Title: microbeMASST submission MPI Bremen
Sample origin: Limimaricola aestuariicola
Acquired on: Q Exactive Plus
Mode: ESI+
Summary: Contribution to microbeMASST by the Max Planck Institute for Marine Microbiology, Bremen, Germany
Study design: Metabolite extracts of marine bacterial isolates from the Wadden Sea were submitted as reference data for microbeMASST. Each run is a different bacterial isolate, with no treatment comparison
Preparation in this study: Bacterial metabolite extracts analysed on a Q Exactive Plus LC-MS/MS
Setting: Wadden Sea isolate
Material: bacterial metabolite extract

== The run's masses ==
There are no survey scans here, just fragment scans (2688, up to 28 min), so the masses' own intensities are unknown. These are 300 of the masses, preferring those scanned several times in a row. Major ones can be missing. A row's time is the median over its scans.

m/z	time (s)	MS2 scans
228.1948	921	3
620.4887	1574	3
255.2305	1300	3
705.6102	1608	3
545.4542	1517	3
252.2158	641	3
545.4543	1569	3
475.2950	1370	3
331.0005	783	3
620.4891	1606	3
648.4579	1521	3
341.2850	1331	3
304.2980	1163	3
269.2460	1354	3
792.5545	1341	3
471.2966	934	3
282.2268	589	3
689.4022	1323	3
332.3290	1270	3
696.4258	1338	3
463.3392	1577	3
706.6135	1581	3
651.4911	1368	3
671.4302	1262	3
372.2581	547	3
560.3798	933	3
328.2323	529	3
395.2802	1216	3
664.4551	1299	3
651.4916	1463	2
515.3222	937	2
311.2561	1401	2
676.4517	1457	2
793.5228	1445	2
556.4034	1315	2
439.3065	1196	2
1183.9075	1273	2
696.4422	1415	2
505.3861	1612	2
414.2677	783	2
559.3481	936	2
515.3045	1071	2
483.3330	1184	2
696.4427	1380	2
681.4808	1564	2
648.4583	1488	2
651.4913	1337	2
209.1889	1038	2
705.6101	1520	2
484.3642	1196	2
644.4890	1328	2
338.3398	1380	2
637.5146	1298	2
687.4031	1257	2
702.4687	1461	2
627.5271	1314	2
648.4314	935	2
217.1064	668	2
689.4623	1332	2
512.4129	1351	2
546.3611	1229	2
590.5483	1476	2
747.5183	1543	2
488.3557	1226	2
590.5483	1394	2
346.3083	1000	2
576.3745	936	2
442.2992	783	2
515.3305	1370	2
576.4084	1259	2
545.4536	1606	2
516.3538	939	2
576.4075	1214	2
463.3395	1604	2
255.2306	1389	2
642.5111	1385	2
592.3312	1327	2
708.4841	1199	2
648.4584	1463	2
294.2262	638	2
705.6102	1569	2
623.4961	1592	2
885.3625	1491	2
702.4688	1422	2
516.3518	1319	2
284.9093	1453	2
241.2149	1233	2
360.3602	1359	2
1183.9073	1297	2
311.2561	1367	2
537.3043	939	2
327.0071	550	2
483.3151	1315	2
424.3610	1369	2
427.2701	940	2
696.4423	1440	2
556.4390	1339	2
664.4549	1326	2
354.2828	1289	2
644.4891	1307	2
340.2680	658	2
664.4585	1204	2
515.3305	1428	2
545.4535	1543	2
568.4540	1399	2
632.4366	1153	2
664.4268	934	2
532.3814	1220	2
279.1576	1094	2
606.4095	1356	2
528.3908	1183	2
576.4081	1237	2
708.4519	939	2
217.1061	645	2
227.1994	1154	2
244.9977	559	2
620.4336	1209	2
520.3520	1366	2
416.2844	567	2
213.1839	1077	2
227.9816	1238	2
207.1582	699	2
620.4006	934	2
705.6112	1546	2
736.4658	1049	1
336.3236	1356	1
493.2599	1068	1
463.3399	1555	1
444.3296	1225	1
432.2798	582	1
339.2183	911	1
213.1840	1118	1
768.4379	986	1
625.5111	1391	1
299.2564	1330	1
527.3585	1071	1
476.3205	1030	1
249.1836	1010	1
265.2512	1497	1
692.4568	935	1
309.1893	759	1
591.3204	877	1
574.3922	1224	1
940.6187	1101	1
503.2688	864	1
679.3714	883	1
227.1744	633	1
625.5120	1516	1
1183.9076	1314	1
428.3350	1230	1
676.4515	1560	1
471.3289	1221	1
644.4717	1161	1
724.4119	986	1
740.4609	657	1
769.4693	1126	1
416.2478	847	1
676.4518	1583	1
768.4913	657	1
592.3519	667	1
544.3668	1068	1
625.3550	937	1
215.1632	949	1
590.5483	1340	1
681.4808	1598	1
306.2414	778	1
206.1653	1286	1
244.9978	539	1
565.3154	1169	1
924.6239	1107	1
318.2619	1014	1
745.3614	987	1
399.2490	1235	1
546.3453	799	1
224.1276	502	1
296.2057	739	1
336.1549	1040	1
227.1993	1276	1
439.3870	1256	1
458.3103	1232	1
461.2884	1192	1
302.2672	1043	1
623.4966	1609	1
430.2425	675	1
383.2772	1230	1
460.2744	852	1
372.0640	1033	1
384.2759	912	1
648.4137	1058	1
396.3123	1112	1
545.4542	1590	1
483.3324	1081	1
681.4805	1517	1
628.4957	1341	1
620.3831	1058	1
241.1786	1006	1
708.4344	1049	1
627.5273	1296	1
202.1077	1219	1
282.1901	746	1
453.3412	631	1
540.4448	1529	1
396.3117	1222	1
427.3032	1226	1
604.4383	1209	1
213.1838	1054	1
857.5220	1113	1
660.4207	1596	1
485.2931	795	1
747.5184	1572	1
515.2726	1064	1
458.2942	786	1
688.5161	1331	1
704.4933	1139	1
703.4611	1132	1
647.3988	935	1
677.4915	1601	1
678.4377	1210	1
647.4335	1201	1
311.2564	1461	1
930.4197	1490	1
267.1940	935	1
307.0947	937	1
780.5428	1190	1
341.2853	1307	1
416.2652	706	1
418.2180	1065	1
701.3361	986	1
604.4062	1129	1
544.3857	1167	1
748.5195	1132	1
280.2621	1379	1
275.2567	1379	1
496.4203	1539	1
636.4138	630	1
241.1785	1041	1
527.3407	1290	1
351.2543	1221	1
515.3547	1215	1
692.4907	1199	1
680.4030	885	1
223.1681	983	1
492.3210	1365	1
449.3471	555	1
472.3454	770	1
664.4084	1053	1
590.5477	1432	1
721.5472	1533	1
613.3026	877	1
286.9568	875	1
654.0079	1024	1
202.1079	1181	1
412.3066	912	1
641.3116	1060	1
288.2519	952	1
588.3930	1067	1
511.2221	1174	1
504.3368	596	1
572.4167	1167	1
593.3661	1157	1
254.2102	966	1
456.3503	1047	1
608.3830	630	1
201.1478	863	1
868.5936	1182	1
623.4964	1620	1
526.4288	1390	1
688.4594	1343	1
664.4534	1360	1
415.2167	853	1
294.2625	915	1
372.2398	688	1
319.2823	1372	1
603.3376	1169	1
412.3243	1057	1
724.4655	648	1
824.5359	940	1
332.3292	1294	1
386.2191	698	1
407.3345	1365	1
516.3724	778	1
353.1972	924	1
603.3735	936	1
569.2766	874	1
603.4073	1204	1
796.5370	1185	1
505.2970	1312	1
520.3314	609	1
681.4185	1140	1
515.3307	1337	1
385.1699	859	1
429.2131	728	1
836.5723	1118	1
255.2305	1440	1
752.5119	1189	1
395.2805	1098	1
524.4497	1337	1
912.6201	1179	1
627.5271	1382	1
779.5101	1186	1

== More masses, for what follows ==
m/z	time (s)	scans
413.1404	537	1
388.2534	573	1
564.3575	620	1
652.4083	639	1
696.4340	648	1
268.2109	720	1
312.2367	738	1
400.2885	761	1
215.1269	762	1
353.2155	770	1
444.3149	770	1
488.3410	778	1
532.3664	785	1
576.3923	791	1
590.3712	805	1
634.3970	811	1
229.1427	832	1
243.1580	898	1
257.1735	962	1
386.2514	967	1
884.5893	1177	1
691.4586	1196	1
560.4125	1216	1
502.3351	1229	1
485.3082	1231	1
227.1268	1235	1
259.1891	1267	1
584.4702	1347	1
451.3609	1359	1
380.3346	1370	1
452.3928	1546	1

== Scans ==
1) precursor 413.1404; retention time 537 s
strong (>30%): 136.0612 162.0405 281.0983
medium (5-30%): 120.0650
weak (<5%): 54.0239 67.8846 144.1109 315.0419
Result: [M+H]+ of C15H20N6O8, probably N6-Threonylcarbamoyladenosine, CC(O)C(NC(=O)Nc1ncnc2c1ncn2C1OC(CO)C(O)C1O)C(=O)O. Likely class: Purine nucleosides.
Structure candidates for C15H20N6O8 [M+H]+, most likely first:
  N6-Threonylcarbamoyladenosine, CC(O)C(NC(=O)Nc1ncnc2c1ncn2C1OC(CO)C(O)C1O)C(=O)O 0.76
  not listed 0.24
Fragment ions:
  120.0650 C4H10NO3+ (*NC(C(=O)O)C(C)O)
  281.0983 C10H13N6O4+ (*n1cnc2c(NC(=O)NC(C(=O)O)C(C)O)ncnc21)

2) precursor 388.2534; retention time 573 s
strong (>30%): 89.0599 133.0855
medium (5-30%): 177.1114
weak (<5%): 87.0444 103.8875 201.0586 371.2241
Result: Best structure, with high confidence: Octaethylene glycol, OCCOCCOCCOCCOCCOCCOCCOCCO (C16H34O9, [M+NH4]+). Likely class: Organooxygen compounds.
Structure candidates for C16H34O9 [M+NH4]+, most likely first:
  Octaethylene glycol, OCCOCCOCCOCCOCCOCCOCCOCCO 0.91
  not listed 0.09
Fragment ions:
  89.0599 C4H9O2+ (*CCOCCO)
  133.0855 C6H13O3+ (*CCOCCOCCO)
  177.1114 C8H17O4+ (*CCOCCOCCOCCO)

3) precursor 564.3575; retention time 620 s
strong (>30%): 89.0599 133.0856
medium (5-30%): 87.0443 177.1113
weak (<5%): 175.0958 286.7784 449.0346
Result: Tentative: dodecaethylene glycol (C24H50O13, [M+NH4]+), OCCOCCOCCOCCOCCOCCOCCOCCOCCOCCOCCOCCO, or a close isomer. Belongs to Organic oxygen compounds / Organooxygen compounds.
Fragment ions:
  87.0443 C4H7O2+
  89.0599 C4H9O2+
  133.0856 C6H13O3+
  175.0958 C8H15O4+
  177.1113 C8H17O4+

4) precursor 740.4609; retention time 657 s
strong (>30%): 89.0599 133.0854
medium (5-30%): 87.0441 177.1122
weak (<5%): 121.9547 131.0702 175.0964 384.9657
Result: [M+NH4]+ of C32H66O17, probably HO-PEG16-OH, OCCOCCOCCOCCOCCOCCOCCOCCOCCOCCOCCOCCOCCOCCOCCOCCO. Likely class: Organooxygen compounds.
Structure candidates for C32H66O17 [M+NH4]+, most likely first:
  HO-PEG16-OH, OCCOCCOCCOCCOCCOCCOCCOCCOCCOCCOCCOCCOCCOCCOCCOCCO 0.84
  not listed 0.16
Fragment ions:
  87.0441 C4H7O2+
  89.0599 C4H9O2+ (*CCOCCO)
  133.0854 C6H13O3+ (*CCOCCOCCO)
  177.1122 C8H17O4+ (*CCOCCOCCOCCO)

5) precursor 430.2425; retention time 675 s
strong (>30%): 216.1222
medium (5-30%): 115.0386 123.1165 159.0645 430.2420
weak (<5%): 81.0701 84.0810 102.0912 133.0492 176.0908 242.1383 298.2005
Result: [M+H]+ of C21H35NO8, probably COC(=O)CCC(=O)OCCN1C(C)(C)CC(OC(=O)CCC(=O)OC)CC1(C)C. Likely class: Carboxylic acids and derivatives.
Structure candidates for C21H35NO8 [M+H]+, most likely first:
  COC(=O)CCC(=O)OCCN1C(C)(C)CC(OC(=O)CCC(=O)OC)CC1(C)C 0.77
  not listed 0.23
Fragment ions:
  115.0386 C5H7O3+ (*C(=O)CCC(=O)OC)
  123.1165 C9H15+
  159.0645 C7H11O4+ (*CCOC(=O)CCC(=O)OC)
  176.0908 C7H14NO4+
  216.1222 C10H18NO4+
  430.2420 C21H36NO8+ (precursor)

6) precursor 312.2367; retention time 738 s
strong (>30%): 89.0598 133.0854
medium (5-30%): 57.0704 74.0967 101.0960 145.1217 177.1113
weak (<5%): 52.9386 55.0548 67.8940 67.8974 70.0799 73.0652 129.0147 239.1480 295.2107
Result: [M+NH4]+ of C14H30O6, probably 2-[2-[2-[2-(2-butoxyethoxy)ethoxy]ethoxy]ethoxy]ethanol, CCCCOCCOCCOCCOCCOCCO. Likely class: Organooxygen compounds.
Structure candidates for C14H30O6 [M+NH4]+, most likely first:
  2-[2-[2-[2-(2-butoxyethoxy)ethoxy]ethoxy]ethoxy]ethanol, CCCCOCCOCCOCCOCCOCCO 0.74
  not listed 0.26
Fragment ions:
  55.0548 C4H7+
  57.0704 C4H9+ (*CCCC)
  89.0598 C4H9O2+ (*CCOCCO)
  101.0960 C6H13O+ (*CCOCCCC)
  133.0854 C6H13O3+ (*CCOCCOCCO)
  145.1217 C8H17O2+ (*CCOCCOCCCC)
  239.1480 C10H23O6+ (*OCCOCCOCCOCCOCCO)

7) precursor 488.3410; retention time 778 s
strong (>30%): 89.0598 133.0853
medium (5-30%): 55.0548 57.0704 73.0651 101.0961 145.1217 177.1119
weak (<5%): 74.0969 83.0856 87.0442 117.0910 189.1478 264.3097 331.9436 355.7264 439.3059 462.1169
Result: [M+NH4]+ of C22H46O10; best candidate, uncertain: CCCCOCCOCCOCCOCCOCCOCCOCCOCCOCCO. Likely class: Organooxygen compounds.
Structure candidates for C22H46O10 [M+NH4]+, most likely first:
  CCCCOCCOCCOCCOCCOCCOCCOCCOCCOCCO 0.64
  not listed 0.36
Fragment ions:
  55.0548 C4H7+
  57.0704 C4H9+
  73.0651 C4H9O+
  87.0442 C4H7O2+
  89.0598 C4H9O2+
  101.0961 C6H13O+
  117.0910 C6H13O2+
  133.0853 C6H13O3+
  145.1217 C8H17O2+
  177.1119 C8H17O4+

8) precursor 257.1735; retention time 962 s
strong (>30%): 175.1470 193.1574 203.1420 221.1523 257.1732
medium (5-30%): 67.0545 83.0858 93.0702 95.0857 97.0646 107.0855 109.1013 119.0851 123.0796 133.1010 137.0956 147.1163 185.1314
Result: A weak lead: FA 14:2;O2, C14H24O4, [M+H]+.
Fragment ions:
  67.0545 C5H7+
  83.0858 C6H11+
  93.0702 C7H9+
  95.0857 C7H11+
  97.0646 C6H9O+
  107.0855 C8H11+
  109.1013 C8H13+
  119.0851 C9H11+
  123.0796 C8H11O+
  133.1010 C10H13+
  137.0956 C9H13O+
  147.1163 C11H15+
  175.1470 C13H19+
  185.1314 C14H17+
  203.1420 C14H19O+ loss of 3 H2O
  257.1732 C14H25O4+ (precursor)

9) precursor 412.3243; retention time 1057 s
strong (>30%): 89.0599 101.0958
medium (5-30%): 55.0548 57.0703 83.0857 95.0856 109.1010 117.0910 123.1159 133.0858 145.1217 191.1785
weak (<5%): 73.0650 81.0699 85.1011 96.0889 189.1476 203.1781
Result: [M+NH4]+ of C20H42O7; best candidate, uncertain: CCCCOCCOCCOCCOCCOCCOCCOCCCC. Likely class: Organooxygen compounds.
Structure candidates for C20H42O7 [M+NH4]+, most likely first:
  CCCCOCCOCCOCCOCCOCCOCCOCCCC 0.68
  not listed 0.32
Fragment ions:
  55.0548 C4H7+
  57.0703 C4H9+
  81.0699 C6H9+
  83.0857 C6H11+
  89.0599 C4H9O2+
  95.0856 C7H11+
  101.0958 C6H13O+
  109.1010 C8H13+
  117.0910 C6H13O2+
  123.1159 C9H15+
  133.0858 C6H13O3+
  145.1217 C8H17O2+
  189.1476 C10H21O3+
  191.1785 C14H23+

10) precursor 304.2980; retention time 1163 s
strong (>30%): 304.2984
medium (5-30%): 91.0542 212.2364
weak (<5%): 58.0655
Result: [M]+ of C21H38N; probably Benzododecinium, CCCCCCCCCCCC[N+](C)(C)Cc1ccccc1 or a near isomer. Likely class: Benzene and substituted derivatives.
Fragment ions:
  58.0655 C3H8N+
  91.0542 C7H7+
  212.2364 C14H30N+ loss of C7H8
  304.2984 C21H38N+ (precursor)

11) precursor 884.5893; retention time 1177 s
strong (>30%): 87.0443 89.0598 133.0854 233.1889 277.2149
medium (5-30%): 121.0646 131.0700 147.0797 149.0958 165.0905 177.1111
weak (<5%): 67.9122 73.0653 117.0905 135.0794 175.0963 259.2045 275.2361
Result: [M+NH4]+ of C44H82O16; best candidate, uncertain: CC(C)(C)CC(C)(C)c1ccc(OCCOCCOCCOCCOCCOCCOCCOCCOCCOCCOCCOCCOCCOCCOCCO)cc1.
Structure candidates for C44H82O16 [M+NH4]+, most likely first:
  CC(C)(C)CC(C)(C)c1ccc(OCCOCCOCCOCCOCCOCCOCCOCCOCCOCCOCCOCCOCCOCCOCCO)cc1 0.56
  not listed 0.44
Fragment ions:
  87.0443 C4H7O2+
  89.0598 C4H9O2+
  121.0646 C8H9O+
  131.0700 C6H11O3+
  133.0854 C6H13O3+
  147.0797 C10H11O+
  149.0958 C10H13O+
  165.0905 C10H13O2+
  177.1111 C8H17O4+
  233.1889 C16H25O+
  277.2149 C18H29O2+

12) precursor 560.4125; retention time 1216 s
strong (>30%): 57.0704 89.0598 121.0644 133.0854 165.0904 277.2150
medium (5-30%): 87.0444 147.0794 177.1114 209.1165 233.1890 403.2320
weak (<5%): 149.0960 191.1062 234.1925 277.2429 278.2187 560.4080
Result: [M+NH4]+ of C30H54O8; best candidate, uncertain: CCOCCOCCOCCOCCOCCOCCOCCOc1ccc(C(C)(C)CC(C)(C)C)cc1. Likely class: Benzene and substituted derivatives.
Structure candidates for C30H54O8 [M+NH4]+, most likely first:
  CCOCCOCCOCCOCCOCCOCCOCCOc1ccc(C(C)(C)CC(C)(C)C)cc1 0.56
  not listed 0.44
Fragment ions:
  57.0704 C4H9+
  87.0444 C4H7O2+
  121.0644 C8H9O+
  147.0794 C10H11O+
  149.0960 C10H13O+
  165.0904 C10H13O2+
  209.1165 C12H17O3+
  233.1890 C16H25O+
  277.2150 C18H29O2+
  403.2320 C20H35O8+

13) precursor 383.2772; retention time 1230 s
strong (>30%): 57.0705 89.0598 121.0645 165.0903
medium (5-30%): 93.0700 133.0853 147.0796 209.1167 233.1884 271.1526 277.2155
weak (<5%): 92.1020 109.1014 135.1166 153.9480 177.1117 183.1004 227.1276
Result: [M+H]+ of C22H38O5, probably Triton X-45(n=4), CC(C)(C)CC(C)(C)c1ccc(OCCOCCOCCOCCO)cc1. Likely class: Benzene and substituted derivatives.
Structure candidates for C22H38O5 [M+H]+, most likely first:
  Triton X-45(n=4), CC(C)(C)CC(C)(C)c1ccc(OCCOCCOCCOCCO)cc1 0.77
  not listed 0.23
Fragment ions:
  57.0705 C4H9+ (*C(C)(C)C)
  93.0700 C7H9+
  121.0645 C8H9O+
  147.0796 C10H11O+
  165.0903 C10H13O2+
  209.1167 C12H17O3+
  271.1526 C14H23O5+ (*c1ccc(OCCOCCOCCOCCO)cc1)
  277.2155 C18H29O2+ (*CCOCCOc1ccc(C(C)(C)CC(C)(C)C)cc1)

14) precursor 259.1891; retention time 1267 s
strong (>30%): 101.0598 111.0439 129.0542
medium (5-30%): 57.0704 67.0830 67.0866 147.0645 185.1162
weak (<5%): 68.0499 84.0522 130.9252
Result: [M+H]+, C14H26O4, C(C)CCOC(=O)CCCCC(=O)OCCCC, dibutyladipate [level 2]. (Lipids and lipid-like molecules / Fatty Acyls).
Fragment ions:
  101.0598 C5H9O2+ (*C(=O)OCCCC)
  111.0439 C6H7O2+
  129.0542 C6H9O3+
  147.0645 C6H11O4+
  185.1162 C10H17O3+ (*C(=O)CCCCC(=O)OCCCC)

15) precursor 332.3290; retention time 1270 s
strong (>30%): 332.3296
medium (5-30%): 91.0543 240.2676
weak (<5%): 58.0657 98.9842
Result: [M]+ of C23H42N: Benzyl-dimethyl-tetradecylammonium, CCCCCCCCCCCCCC[N+](C)(C)Cc1ccccc1, or an isomer much like it. Likely class: Benzene and substituted derivatives.
Fragment ions:
  58.0657 C3H8N+
  91.0543 C7H7+
  240.2676 C16H34N+ loss of C7H8
  332.3296 C23H42N+ (precursor)

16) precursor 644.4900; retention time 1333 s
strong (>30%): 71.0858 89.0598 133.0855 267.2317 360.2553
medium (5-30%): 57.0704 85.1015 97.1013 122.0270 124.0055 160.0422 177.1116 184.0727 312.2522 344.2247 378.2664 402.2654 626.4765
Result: [M+NH4]+ of C32H66O11; a weak lead is CCCCCCCCCCCCOCCOCCOCCOCCOCCOCCOCCOCCOCCOCCO or something close to it. Likely class: Organooxygen compounds.
Fragment ions:
  57.0704 C4H9+
  71.0858 C5H11+
  85.1015 C6H13+
  89.0598 C4H9O2+
  97.1013 C7H13+
  133.0855 C6H13O3+
  177.1116 C8H17O4+
  267.2317 C17H31O2+
  312.2522 C18H34NO3+

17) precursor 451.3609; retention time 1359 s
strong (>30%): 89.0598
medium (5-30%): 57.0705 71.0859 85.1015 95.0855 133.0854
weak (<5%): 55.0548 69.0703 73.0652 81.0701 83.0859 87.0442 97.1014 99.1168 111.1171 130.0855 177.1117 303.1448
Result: [M+H]+ of C24H50O7; a weak lead is Hexaethylene glycol monododecyl ether, CCCCCCCCCCCCOCCOCCOCCOCCOCCOCCO or something close to it. Likely class: Organooxygen compounds.
Fragment ions:
  57.0705 C4H9+
  71.0859 C5H11+
  85.1015 C6H13+
  95.0855 C7H11+

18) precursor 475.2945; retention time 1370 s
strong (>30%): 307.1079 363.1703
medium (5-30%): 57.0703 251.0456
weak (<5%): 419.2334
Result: [M+H]+ of C28H43O4P; best candidate, uncertain: bis(2,4-ditert-butylphenyl) hydrogen phosphate, CC(C)(C)c1ccc(OP(=O)(O)Oc2ccc(C(C)(C)C)cc2C(C)(C)C)c(C(C)(C)C)c1. Likely class: Organic phosphoric acids and derivatives.
Structure candidates for C28H43O4P [M+H]+, most likely first:
  bis(2,4-ditert-butylphenyl) hydrogen phosphate, CC(C)(C)c1ccc(OP(=O)(O)Oc2ccc(C(C)(C)C)cc2C(C)(C)C)c(C(C)(C)C)c1 0.59
  not listed 0.41
Fragment ions:
  57.0703 C4H9+
  251.0456 C12H12O4P+
  307.1079 C16H20O4P+
  363.1703 C20H28O4P+

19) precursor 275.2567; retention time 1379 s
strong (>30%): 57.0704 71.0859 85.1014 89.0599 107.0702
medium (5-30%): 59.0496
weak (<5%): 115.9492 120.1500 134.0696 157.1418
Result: [M+H]+ of C16H34O3; probably 2-(2-dodecoxyethoxy)ethanol, CCCCCCCCCCCCOCCOCCO or a near isomer. Likely class: Organooxygen compounds.
Fragment ions:
  57.0704 C4H9+
  59.0496 C3H7O+
  71.0859 C5H11+
  85.1014 C6H13+
  107.0702 C4H11O3+

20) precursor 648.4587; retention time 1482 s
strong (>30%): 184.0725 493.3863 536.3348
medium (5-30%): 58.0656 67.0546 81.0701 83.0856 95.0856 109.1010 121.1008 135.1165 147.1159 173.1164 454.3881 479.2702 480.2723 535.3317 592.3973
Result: Level 3: PC 26:1 | C34H66NO8P | [M+H]+.
Fragment ions:
  58.0656 C3H8N+
  67.0546 C5H7+
  81.0701 C6H9+
  83.0856 C6H11+
  95.0856 C7H11+
  109.1010 C8H13+
  121.1008 C9H13+
  135.1165 C10H15+
  147.1159 C11H15+
  173.1164 C9H17O3+
  184.0725 C5H15NO4P+
  454.3881 C27H52NO4+
  480.2723 C22H43NO8P+
  493.3863 C30H53O5+
  536.3348 C26H51NO8P+
  592.3973 C30H59NO8P+ loss of C4H8

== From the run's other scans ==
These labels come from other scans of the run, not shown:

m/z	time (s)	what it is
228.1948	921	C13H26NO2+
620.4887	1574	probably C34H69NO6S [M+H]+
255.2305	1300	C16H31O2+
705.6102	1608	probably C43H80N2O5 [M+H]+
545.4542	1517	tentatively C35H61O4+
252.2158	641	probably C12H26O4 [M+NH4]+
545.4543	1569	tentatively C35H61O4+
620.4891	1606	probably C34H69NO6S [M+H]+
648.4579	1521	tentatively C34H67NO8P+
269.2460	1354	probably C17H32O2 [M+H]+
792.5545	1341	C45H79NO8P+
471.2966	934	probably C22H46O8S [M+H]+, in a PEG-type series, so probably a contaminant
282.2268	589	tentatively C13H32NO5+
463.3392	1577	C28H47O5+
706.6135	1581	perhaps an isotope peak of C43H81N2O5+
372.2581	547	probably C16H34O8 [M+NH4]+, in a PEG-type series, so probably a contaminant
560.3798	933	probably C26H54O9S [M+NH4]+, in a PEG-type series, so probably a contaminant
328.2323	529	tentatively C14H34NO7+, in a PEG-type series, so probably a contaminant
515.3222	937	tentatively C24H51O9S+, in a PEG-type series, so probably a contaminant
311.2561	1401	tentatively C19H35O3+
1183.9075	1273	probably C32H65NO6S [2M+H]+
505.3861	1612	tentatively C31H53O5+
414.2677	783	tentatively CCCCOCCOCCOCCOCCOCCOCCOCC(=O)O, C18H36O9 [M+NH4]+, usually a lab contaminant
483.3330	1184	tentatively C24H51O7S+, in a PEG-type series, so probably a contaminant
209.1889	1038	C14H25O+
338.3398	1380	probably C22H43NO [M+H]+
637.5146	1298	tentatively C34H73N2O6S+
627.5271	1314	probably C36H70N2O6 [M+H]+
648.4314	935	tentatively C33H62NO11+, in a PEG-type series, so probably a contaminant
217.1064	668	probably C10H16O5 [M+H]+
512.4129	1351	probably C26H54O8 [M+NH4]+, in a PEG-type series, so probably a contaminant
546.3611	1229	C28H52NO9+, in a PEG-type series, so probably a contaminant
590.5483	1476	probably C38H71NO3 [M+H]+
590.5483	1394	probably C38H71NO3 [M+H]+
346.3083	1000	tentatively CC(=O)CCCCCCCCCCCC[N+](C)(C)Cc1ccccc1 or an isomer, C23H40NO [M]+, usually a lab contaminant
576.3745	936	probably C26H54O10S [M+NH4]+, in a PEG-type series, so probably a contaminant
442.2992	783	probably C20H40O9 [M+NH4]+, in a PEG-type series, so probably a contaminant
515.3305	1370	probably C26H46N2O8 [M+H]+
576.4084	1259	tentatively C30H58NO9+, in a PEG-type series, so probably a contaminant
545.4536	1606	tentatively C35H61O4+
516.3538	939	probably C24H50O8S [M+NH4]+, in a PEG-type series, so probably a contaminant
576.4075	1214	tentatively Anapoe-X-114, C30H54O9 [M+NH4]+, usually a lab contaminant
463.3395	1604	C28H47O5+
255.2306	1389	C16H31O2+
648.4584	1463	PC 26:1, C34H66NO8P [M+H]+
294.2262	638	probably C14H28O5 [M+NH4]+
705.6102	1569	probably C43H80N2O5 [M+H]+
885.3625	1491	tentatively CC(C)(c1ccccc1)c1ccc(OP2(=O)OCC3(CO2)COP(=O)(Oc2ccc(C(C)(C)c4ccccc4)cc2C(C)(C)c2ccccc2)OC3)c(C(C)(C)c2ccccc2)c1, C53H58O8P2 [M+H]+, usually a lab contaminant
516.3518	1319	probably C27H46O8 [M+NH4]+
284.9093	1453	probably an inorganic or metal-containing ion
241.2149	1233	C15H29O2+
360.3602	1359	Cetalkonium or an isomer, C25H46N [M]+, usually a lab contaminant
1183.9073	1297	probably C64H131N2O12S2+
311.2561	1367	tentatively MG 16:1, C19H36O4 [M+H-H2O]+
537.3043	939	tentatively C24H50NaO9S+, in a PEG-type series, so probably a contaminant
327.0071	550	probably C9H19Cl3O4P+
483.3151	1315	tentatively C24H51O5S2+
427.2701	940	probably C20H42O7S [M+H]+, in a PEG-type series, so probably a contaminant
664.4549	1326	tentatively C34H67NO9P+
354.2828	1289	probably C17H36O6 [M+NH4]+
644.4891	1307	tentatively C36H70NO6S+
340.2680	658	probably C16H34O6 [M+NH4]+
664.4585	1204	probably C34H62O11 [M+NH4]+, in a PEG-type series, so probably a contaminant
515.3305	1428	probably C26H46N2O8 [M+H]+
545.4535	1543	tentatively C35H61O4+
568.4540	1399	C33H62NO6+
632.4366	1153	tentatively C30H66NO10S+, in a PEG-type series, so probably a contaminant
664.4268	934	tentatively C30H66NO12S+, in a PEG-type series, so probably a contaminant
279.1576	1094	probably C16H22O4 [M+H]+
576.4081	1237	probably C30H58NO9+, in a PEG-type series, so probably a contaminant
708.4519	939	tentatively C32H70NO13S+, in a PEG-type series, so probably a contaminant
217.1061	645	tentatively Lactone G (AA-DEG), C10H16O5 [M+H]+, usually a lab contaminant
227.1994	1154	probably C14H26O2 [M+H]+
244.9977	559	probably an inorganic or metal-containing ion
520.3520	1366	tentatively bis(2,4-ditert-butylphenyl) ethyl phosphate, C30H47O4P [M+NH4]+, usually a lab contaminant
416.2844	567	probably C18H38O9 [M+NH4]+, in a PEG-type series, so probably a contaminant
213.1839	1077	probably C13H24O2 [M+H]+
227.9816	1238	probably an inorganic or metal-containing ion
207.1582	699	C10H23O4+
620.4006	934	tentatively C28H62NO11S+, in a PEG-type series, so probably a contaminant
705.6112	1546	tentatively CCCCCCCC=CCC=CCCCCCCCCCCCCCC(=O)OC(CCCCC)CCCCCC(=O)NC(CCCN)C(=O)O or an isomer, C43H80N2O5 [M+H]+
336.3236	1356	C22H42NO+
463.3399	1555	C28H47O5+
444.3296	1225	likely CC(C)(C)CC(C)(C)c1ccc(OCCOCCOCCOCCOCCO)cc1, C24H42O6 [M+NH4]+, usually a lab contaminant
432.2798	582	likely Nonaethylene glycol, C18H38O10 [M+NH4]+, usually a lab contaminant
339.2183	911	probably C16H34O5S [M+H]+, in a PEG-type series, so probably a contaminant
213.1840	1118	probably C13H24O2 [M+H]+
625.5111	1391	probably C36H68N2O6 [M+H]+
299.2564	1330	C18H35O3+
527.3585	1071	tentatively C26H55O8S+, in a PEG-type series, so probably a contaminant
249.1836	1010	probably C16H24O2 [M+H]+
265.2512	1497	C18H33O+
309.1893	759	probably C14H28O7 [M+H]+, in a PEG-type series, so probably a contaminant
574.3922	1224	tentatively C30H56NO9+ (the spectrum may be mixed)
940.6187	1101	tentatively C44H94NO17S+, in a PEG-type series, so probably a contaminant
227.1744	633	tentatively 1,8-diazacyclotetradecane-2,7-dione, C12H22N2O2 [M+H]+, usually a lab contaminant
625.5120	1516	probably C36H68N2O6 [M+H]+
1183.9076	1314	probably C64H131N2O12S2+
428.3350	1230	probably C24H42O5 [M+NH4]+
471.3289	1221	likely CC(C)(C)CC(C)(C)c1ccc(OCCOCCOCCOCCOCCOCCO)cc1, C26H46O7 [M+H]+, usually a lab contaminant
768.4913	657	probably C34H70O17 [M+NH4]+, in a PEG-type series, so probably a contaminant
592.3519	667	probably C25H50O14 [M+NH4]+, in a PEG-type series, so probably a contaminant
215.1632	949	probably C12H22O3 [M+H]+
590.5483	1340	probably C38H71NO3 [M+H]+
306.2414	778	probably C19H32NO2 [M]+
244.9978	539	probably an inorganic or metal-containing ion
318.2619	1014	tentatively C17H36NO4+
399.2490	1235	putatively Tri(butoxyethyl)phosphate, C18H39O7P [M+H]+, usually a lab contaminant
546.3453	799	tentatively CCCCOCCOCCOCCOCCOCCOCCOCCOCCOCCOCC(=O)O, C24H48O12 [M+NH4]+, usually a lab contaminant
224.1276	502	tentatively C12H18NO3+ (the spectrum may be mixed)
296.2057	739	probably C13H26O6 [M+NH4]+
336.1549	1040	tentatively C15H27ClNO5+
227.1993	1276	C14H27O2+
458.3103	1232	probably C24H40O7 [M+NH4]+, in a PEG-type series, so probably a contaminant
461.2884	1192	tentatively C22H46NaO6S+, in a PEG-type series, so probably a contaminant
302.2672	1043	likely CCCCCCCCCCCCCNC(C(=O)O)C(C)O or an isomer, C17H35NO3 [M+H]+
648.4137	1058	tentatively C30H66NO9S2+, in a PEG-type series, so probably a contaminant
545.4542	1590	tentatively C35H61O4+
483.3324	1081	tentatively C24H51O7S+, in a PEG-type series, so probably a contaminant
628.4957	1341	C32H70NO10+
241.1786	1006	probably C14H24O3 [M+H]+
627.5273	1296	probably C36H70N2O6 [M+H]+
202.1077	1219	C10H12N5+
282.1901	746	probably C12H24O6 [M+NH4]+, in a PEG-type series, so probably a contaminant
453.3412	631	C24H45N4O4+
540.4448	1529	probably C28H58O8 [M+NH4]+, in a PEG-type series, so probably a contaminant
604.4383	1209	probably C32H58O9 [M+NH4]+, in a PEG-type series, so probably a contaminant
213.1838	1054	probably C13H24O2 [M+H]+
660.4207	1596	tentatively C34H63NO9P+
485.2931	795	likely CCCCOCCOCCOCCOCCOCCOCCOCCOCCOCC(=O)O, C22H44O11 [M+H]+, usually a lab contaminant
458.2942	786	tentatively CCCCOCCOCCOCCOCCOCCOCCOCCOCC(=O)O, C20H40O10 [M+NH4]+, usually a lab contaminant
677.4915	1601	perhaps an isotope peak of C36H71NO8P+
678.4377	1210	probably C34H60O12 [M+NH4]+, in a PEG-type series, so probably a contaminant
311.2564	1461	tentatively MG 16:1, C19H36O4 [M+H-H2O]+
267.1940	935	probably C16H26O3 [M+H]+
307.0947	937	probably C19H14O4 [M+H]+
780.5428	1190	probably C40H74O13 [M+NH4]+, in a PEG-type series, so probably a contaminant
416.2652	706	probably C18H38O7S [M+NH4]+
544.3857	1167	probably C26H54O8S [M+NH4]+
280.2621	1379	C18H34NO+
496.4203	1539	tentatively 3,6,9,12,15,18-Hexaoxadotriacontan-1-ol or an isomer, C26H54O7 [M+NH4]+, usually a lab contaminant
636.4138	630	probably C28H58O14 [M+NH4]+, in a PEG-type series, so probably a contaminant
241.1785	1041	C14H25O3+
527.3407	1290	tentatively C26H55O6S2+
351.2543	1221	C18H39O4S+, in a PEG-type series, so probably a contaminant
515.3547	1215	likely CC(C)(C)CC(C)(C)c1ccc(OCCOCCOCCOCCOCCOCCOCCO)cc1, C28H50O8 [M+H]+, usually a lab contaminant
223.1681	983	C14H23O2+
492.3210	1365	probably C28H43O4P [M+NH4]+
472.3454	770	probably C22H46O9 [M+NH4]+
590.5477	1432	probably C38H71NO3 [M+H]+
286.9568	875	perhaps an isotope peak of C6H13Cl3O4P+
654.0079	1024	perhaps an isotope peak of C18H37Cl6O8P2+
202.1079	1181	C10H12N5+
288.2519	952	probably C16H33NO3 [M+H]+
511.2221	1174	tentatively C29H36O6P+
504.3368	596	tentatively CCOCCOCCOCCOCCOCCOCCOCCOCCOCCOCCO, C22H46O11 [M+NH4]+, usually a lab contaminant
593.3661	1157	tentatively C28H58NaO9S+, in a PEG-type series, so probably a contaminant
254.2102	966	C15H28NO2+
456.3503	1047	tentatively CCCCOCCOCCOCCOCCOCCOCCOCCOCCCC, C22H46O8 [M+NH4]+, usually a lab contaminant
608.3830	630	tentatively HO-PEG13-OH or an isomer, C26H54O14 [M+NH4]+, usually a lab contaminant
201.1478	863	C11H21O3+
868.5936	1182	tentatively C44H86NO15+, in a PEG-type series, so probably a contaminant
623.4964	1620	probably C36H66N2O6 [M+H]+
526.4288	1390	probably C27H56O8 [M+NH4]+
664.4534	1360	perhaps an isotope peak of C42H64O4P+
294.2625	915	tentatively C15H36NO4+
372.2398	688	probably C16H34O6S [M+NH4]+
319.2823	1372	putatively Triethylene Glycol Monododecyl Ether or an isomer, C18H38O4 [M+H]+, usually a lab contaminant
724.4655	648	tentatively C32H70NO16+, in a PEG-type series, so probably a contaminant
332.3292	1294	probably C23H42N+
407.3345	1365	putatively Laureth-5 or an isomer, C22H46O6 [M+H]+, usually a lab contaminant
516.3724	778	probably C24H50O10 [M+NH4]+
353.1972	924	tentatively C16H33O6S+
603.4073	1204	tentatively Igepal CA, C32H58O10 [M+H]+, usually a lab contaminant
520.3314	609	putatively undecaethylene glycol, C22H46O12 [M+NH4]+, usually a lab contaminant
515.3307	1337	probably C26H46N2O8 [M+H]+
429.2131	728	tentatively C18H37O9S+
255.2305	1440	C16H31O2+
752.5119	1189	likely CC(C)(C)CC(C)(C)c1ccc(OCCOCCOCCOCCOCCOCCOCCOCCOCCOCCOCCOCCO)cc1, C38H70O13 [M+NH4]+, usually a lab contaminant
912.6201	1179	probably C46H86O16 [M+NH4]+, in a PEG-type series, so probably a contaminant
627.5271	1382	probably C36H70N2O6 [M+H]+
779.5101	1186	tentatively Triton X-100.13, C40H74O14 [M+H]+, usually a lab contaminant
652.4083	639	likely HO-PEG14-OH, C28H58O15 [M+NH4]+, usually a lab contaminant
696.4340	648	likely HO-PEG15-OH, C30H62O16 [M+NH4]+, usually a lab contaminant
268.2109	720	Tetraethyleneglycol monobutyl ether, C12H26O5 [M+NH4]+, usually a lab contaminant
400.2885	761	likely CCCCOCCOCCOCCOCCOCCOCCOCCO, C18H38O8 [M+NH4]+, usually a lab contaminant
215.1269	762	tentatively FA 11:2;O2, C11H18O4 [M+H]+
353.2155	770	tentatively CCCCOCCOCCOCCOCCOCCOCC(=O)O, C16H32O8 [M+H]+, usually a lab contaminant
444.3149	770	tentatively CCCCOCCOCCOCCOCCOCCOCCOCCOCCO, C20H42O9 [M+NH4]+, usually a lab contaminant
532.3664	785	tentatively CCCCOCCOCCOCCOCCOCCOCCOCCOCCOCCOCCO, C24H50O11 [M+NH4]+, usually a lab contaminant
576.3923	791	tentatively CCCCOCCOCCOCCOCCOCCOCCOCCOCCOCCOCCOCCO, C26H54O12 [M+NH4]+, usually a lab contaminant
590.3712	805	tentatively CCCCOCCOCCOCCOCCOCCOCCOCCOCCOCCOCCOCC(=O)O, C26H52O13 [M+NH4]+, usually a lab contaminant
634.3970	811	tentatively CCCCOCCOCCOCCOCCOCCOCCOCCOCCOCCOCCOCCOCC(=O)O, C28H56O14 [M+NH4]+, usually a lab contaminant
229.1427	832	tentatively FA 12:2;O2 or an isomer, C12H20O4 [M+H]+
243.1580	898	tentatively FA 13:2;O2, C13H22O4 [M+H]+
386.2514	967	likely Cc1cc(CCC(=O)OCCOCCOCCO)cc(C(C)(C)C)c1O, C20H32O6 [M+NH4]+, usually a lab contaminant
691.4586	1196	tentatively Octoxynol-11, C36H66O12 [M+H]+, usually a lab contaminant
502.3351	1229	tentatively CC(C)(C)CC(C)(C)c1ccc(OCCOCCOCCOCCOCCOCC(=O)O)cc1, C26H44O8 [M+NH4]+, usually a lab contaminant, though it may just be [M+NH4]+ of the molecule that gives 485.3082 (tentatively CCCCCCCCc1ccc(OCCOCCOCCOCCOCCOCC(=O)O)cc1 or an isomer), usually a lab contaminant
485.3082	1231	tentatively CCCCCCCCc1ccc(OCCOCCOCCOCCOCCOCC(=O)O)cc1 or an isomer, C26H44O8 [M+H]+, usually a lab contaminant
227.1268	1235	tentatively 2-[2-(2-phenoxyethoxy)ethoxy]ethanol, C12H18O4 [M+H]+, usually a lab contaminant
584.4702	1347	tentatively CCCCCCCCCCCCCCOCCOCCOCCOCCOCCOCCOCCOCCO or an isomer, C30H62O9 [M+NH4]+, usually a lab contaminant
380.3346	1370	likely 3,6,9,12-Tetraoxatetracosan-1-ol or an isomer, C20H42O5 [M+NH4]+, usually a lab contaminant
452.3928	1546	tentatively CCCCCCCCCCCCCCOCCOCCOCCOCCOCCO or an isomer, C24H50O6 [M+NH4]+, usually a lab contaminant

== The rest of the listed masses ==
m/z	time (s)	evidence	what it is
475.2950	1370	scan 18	tentatively bis(2,4-ditert-butylphenyl) hydrogen phosphate, C28H43O4P [M+H]+, usually a lab contaminant
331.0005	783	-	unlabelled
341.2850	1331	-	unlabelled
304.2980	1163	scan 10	likely Benzododecinium or an isomer, C21H38N [M]+, usually a lab contaminant
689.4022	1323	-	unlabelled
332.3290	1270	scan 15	Benzyl-dimethyl-tetradecylammonium or an isomer, C23H42N [M]+, usually a lab contaminant
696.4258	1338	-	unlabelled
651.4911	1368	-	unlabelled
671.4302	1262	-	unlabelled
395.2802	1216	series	likely an ethoxylated polymer, one of a series with steps of C2H4O
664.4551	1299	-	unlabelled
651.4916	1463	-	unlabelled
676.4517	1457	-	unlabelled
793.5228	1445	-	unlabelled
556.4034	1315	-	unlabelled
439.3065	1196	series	likely an ethoxylated polymer, one of a series with steps of C2H4O
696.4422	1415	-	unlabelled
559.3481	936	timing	probably [M+H]+ of the molecule that gives 576.3745 (C26H54O10S), in a PEG-type series, so probably a contaminant
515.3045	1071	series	likely an ethoxylated polymer, one of a series with steps of C2H4O
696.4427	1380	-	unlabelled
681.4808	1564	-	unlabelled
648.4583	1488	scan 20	PC 26:1, C34H66NO8P [M+H]+
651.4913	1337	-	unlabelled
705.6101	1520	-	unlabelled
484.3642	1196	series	likely an ethoxylated polymer, one of a series with steps of C2H4O
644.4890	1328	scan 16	tentatively CCCCCCCCCCCCOCCOCCOCCOCCOCCOCCOCCOCCOCCOCCO or an isomer, C32H66O11 [M+NH4]+, usually a lab contaminant
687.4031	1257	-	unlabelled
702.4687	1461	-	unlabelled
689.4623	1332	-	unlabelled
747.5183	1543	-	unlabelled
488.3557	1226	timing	probably [M+NH4]+ of the molecule that gives 471.3289 (C26H46O7), usually a lab contaminant
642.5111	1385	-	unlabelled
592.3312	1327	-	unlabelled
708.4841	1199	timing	probably [M+NH4]+ of the molecule that gives 691.4586 (tentatively Octoxynol-11), usually a lab contaminant
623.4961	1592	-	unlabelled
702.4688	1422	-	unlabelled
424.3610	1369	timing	probably [M+NH4]+ of the molecule that gives 407.3345 (putatively Laureth-5 or an isomer), usually a lab contaminant
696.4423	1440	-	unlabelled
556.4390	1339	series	likely an ethoxylated polymer, one of a series with steps of C2H4O
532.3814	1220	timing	probably [M+NH4]+ of the molecule that gives 515.3547 (C28H50O8), usually a lab contaminant
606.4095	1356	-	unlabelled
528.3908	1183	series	likely an ethoxylated polymer, one of a series with steps of C2H4O
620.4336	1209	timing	probably [M+NH4]+ of the molecule that gives 603.4073 (tentatively Igepal CA), usually a lab contaminant
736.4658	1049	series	likely an ethoxylated polymer, one of a series with steps of C2H4O
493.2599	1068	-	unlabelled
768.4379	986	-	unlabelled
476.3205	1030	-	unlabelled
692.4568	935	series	likely an ethoxylated polymer, one of a series with steps of C2H4O
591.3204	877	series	likely an ethoxylated polymer, one of a series with steps of C2H4O
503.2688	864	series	likely an ethoxylated polymer, one of a series with steps of C2H4O
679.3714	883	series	likely an ethoxylated polymer, one of a series with steps of C2H4O
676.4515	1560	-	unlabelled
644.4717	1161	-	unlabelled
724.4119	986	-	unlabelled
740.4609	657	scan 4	likely HO-PEG16-OH, C32H66O17 [M+NH4]+, usually a lab contaminant
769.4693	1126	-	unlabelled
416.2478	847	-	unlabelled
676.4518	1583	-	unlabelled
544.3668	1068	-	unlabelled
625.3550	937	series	likely an ethoxylated polymer, one of a series with steps of C2H4O
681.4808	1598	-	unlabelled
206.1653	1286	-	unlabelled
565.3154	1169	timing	probably [M+K]+ of the molecule that gives 544.3857 (C26H54O8S)
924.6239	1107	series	likely an ethoxylated polymer, one of a series with steps of C2H4O
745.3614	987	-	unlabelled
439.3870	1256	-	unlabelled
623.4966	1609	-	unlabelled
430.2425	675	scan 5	likely COC(=O)CCC(=O)OCCN1C(C)(C)CC(OC(=O)CCC(=O)OC)CC1(C)C, C21H35NO8 [M+H]+, usually a lab contaminant
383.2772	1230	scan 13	likely Triton X-45(n=4), C22H38O5 [M+H]+, usually a lab contaminant
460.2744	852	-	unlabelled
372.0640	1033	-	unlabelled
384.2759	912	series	likely an ethoxylated polymer, one of a series with steps of C2H4O
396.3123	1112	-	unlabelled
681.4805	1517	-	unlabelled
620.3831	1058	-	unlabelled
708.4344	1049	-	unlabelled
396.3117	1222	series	likely an ethoxylated polymer, one of a series with steps of C2H4O
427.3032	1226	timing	probably [M+H]+ of the molecule that gives 444.3296 (likely CC(C)(C)CC(C)(C)c1ccc(OCCOCCOCCOCCOCCO)cc1), usually a lab contaminant
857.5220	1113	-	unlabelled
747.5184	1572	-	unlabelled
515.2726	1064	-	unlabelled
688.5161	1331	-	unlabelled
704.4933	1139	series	likely an ethoxylated polymer, one of a series with steps of C2H4O
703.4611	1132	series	likely an ethoxylated polymer, one of a series with steps of C2H4O
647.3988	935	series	likely an ethoxylated polymer, one of a series with steps of C2H4O
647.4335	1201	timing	probably [M+H]+ of the molecule that gives 664.4585 (C34H62O11), in a PEG-type series, so probably a contaminant
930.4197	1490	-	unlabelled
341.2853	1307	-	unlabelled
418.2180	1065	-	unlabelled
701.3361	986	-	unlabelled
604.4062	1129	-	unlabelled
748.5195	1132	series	likely an ethoxylated polymer, one of a series with steps of C2H4O
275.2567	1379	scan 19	likely 2-(2-dodecoxyethoxy)ethanol or an isomer, C16H34O3 [M+H]+, usually a lab contaminant
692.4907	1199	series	likely an ethoxylated polymer, one of a series with steps of C2H4O
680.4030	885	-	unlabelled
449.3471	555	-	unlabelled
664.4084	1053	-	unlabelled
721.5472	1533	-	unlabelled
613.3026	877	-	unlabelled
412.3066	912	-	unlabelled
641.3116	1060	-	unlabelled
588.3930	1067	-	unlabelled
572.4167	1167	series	likely an ethoxylated polymer, one of a series with steps of C2H4O
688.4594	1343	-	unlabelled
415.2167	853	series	likely an ethoxylated polymer, one of a series with steps of C2H4O
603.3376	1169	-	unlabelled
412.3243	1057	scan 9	tentatively CCCCOCCOCCOCCOCCOCCOCCOCCCC, C20H42O7 [M+NH4]+, usually a lab contaminant
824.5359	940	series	likely an ethoxylated polymer, one of a series with steps of C2H4O
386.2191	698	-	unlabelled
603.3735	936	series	likely an ethoxylated polymer, one of a series with steps of C2H4O
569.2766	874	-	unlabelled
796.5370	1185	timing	probably [M+NH4]+ of the molecule that gives 779.5101 (tentatively Triton X-100.13), usually a lab contaminant
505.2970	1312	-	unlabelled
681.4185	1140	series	likely an ethoxylated polymer, one of a series with steps of C2H4O
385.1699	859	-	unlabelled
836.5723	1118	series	likely an ethoxylated polymer, one of a series with steps of C2H4O
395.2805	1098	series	likely an ethoxylated polymer, one of a series with steps of C2H4O
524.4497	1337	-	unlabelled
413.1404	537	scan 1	likely N6-Threonylcarbamoyladenosine, C15H20N6O8 [M+H]+
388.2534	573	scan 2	Octaethylene glycol, C16H34O9 [M+NH4]+, usually a lab contaminant
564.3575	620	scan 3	tentatively dodecaethylene glycol or an isomer, C24H50O13 [M+NH4]+, usually a lab contaminant
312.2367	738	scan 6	likely 2-[2-[2-[2-(2-butoxyethoxy)ethoxy]ethoxy]ethoxy]ethanol, C14H30O6 [M+NH4]+, usually a lab contaminant
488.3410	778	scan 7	tentatively CCCCOCCOCCOCCOCCOCCOCCOCCOCCOCCO, C22H46O10 [M+NH4]+, usually a lab contaminant
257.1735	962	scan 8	tentatively FA 14:2;O2, C14H24O4 [M+H]+
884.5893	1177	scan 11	tentatively CC(C)(C)CC(C)(C)c1ccc(OCCOCCOCCOCCOCCOCCOCCOCCOCCOCCOCCOCCOCCOCCOCCO)cc1, C44H82O16 [M+NH4]+, usually a lab contaminant
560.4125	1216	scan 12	tentatively CCOCCOCCOCCOCCOCCOCCOCCOc1ccc(C(C)(C)CC(C)(C)C)cc1, C30H54O8 [M+NH4]+, usually a lab contaminant
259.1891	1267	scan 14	putatively dibutyladipate, C14H26O4 [M+H]+, usually a lab contaminant
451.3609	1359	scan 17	tentatively Hexaethylene glycol monododecyl ether or an isomer, C24H50O7 [M+H]+, usually a lab contaminant

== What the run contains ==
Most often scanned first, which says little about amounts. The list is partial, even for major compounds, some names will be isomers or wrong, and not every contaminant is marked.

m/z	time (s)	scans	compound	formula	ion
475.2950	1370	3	tentatively bis(2,4-ditert-butylphenyl) hydrogen phosphate, usually a lab contaminant	C28H43O4P	[M+H]+
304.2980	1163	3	likely Benzododecinium or an isomer, usually a lab contaminant	C21H38N	[M]+
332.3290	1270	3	Benzyl-dimethyl-tetradecylammonium or an isomer, usually a lab contaminant	C23H42N	[M]+
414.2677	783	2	tentatively CCCCOCCOCCOCCOCCOCCOCCOCC(=O)O, usually a lab contaminant	C18H36O9	[M+NH4]+
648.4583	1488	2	PC 26:1	C34H66NO8P	[M+H]+
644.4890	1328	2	tentatively CCCCCCCCCCCCOCCOCCOCCOCCOCCOCCOCCOCCOCCOCCO or an isomer, usually a lab contaminant	C32H66O11	[M+NH4]+
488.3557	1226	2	likely CC(C)(C)CC(C)(C)c1ccc(OCCOCCOCCOCCOCCOCCO)cc1, usually a lab contaminant	C26H46O7	probably [M+NH4]+
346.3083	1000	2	tentatively CC(=O)CCCCCCCCCCCC[N+](C)(C)Cc1ccccc1 or an isomer, usually a lab contaminant	C23H40NO	[M]+
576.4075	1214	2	tentatively Anapoe-X-114, usually a lab contaminant	C30H54O9	[M+NH4]+
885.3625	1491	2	tentatively CC(C)(c1ccccc1)c1ccc(OP2(=O)OCC3(CO2)COP(=O)(Oc2ccc(C(C)(C)c4ccccc4)cc2C(C)(C)c2ccccc2)OC3)c(C(C)(C)c2ccccc2)c1, usually a lab contaminant	C53H58O8P2	[M+H]+
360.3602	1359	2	Cetalkonium or an isomer, usually a lab contaminant	C25H46N	[M]+
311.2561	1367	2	tentatively MG 16:1	C19H36O4	[M+H-H2O]+
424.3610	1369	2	putatively Laureth-5 or an isomer, usually a lab contaminant	C22H46O6	probably [M+NH4]+
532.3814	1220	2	likely CC(C)(C)CC(C)(C)c1ccc(OCCOCCOCCOCCOCCOCCOCCO)cc1, usually a lab contaminant	C28H50O8	probably [M+NH4]+
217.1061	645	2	tentatively Lactone G (AA-DEG), usually a lab contaminant	C10H16O5	[M+H]+
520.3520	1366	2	tentatively bis(2,4-ditert-butylphenyl) ethyl phosphate, usually a lab contaminant	C30H47O4P	[M+NH4]+
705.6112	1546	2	tentatively CCCCCCCC=CCC=CCCCCCCCCCCCCCC(=O)OC(CCCCC)CCCCCC(=O)NC(CCCN)C(=O)O or an isomer	C43H80N2O5	[M+H]+
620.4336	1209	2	tentatively Igepal CA, usually a lab contaminant	C32H58O10	probably [M+NH4]+
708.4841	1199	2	tentatively Octoxynol-11, usually a lab contaminant	C36H66O12	probably [M+NH4]+
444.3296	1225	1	likely CC(C)(C)CC(C)(C)c1ccc(OCCOCCOCCOCCOCCO)cc1, usually a lab contaminant	C24H42O6	[M+NH4]+
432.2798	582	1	likely Nonaethylene glycol, usually a lab contaminant	C18H38O10	[M+NH4]+
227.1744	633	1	tentatively 1,8-diazacyclotetradecane-2,7-dione, usually a lab contaminant	C12H22N2O2	[M+H]+
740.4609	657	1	likely HO-PEG16-OH, usually a lab contaminant	C32H66O17	[M+NH4]+
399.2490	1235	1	putatively Tri(butoxyethyl)phosphate, usually a lab contaminant	C18H39O7P	[M+H]+
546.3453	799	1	tentatively CCCCOCCOCCOCCOCCOCCOCCOCCOCCOCCOCC(=O)O, usually a lab contaminant	C24H48O12	[M+NH4]+
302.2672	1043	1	likely CCCCCCCCCCCCCNC(C(=O)O)C(C)O or an isomer	C17H35NO3	[M+H]+
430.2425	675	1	likely COC(=O)CCC(=O)OCCN1C(C)(C)CC(OC(=O)CCC(=O)OC)CC1(C)C, usually a lab contaminant	C21H35NO8	[M+H]+
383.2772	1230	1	likely Triton X-45(n=4), usually a lab contaminant	C22H38O5	[M+H]+
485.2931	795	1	likely CCCCOCCOCCOCCOCCOCCOCCOCCOCCOCC(=O)O, usually a lab contaminant	C22H44O11	[M+H]+
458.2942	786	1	tentatively CCCCOCCOCCOCCOCCOCCOCCOCCOCC(=O)O, usually a lab contaminant	C20H40O10	[M+NH4]+
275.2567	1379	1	likely 2-(2-dodecoxyethoxy)ethanol or an isomer, usually a lab contaminant	C16H34O3	[M+H]+
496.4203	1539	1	tentatively 3,6,9,12,15,18-Hexaoxadotriacontan-1-ol or an isomer, usually a lab contaminant	C26H54O7	[M+NH4]+
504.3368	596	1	tentatively CCOCCOCCOCCOCCOCCOCCOCCOCCOCCOCCO, usually a lab contaminant	C22H46O11	[M+NH4]+
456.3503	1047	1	tentatively CCCCOCCOCCOCCOCCOCCOCCOCCOCCCC, usually a lab contaminant	C22H46O8	[M+NH4]+
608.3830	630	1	tentatively HO-PEG13-OH or an isomer, usually a lab contaminant	C26H54O14	[M+NH4]+
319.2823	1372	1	putatively Triethylene Glycol Monododecyl Ether or an isomer, usually a lab contaminant	C18H38O4	[M+H]+
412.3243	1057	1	tentatively CCCCOCCOCCOCCOCCOCCOCCOCCCC, usually a lab contaminant	C20H42O7	[M+NH4]+
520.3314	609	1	putatively undecaethylene glycol, usually a lab contaminant	C22H46O12	[M+NH4]+
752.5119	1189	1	likely CC(C)(C)CC(C)(C)c1ccc(OCCOCCOCCOCCOCCOCCOCCOCCOCCOCCOCCOCCO)cc1, usually a lab contaminant	C38H70O13	[M+NH4]+
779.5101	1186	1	tentatively Triton X-100.13, usually a lab contaminant	C40H74O14	[M+H]+
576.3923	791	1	tentatively CCCCOCCOCCOCCOCCOCCOCCOCCOCCOCCOCCOCCO, usually a lab contaminant	C26H54O12	[M+NH4]+
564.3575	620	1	tentatively dodecaethylene glycol or an isomer, usually a lab contaminant	C24H50O13	[M+NH4]+
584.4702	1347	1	tentatively CCCCCCCCCCCCCCOCCOCCOCCOCCOCCOCCOCCOCCO or an isomer, usually a lab contaminant	C30H62O9	[M+NH4]+
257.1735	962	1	tentatively FA 14:2;O2	C14H24O4	[M+H]+
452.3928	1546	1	tentatively CCCCCCCCCCCCCCOCCOCCOCCOCCOCCO or an isomer, usually a lab contaminant	C24H50O6	[M+NH4]+
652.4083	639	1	likely HO-PEG14-OH, usually a lab contaminant	C28H58O15	[M+NH4]+
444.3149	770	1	tentatively CCCCOCCOCCOCCOCCOCCOCCOCCOCCO, usually a lab contaminant	C20H42O9	[M+NH4]+
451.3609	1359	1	tentatively Hexaethylene glycol monododecyl ether or an isomer, usually a lab contaminant	C24H50O7	[M+H]+
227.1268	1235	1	tentatively 2-[2-(2-phenoxyethoxy)ethoxy]ethanol, usually a lab contaminant	C12H18O4	[M+H]+
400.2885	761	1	likely CCCCOCCOCCOCCOCCOCCOCCOCCO, usually a lab contaminant	C18H38O8	[M+NH4]+
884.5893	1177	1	tentatively CC(C)(C)CC(C)(C)c1ccc(OCCOCCOCCOCCOCCOCCOCCOCCOCCOCCOCCOCCOCCOCCOCCO)cc1, usually a lab contaminant	C44H82O16	[M+NH4]+
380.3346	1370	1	likely 3,6,9,12-Tetraoxatetracosan-1-ol or an isomer, usually a lab contaminant	C20H42O5	[M+NH4]+
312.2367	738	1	likely 2-[2-[2-[2-(2-butoxyethoxy)ethoxy]ethoxy]ethoxy]ethanol, usually a lab contaminant	C14H30O6	[M+NH4]+
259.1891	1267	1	putatively dibutyladipate, usually a lab contaminant	C14H26O4	[M+H]+
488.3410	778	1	tentatively CCCCOCCOCCOCCOCCOCCOCCOCCOCCOCCO, usually a lab contaminant	C22H46O10	[M+NH4]+
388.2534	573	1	Octaethylene glycol, usually a lab contaminant	C16H34O9	[M+NH4]+
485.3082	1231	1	tentatively CCCCCCCCc1ccc(OCCOCCOCCOCCOCCOCC(=O)O)cc1 or an isomer, usually a lab contaminant	C26H44O8	[M+H]+
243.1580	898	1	tentatively FA 13:2;O2	C13H22O4	[M+H]+
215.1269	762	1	tentatively FA 11:2;O2	C11H18O4	[M+H]+
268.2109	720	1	Tetraethyleneglycol monobutyl ether, usually a lab contaminant	C12H26O5	[M+NH4]+
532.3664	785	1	tentatively CCCCOCCOCCOCCOCCOCCOCCOCCOCCOCCOCCO, usually a lab contaminant	C24H50O11	[M+NH4]+
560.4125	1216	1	tentatively CCOCCOCCOCCOCCOCCOCCOCCOc1ccc(C(C)(C)CC(C)(C)C)cc1, usually a lab contaminant	C30H54O8	[M+NH4]+
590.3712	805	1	tentatively CCCCOCCOCCOCCOCCOCCOCCOCCOCCOCCOCCOCC(=O)O, usually a lab contaminant	C26H52O13	[M+NH4]+
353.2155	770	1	tentatively CCCCOCCOCCOCCOCCOCCOCC(=O)O, usually a lab contaminant	C16H32O8	[M+H]+
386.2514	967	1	likely Cc1cc(CCC(=O)OCCOCCOCCO)cc(C(C)(C)C)c1O, usually a lab contaminant	C20H32O6	[M+NH4]+
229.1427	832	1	tentatively FA 12:2;O2 or an isomer	C12H20O4	[M+H]+
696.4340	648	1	likely HO-PEG15-OH, usually a lab contaminant	C30H62O16	[M+NH4]+
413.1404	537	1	likely N6-Threonylcarbamoyladenosine	C15H20N6O8	[M+H]+
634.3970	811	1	tentatively CCCCOCCOCCOCCOCCOCCOCCOCCOCCOCCOCCOCCOCC(=O)O, usually a lab contaminant	C28H56O14	[M+NH4]+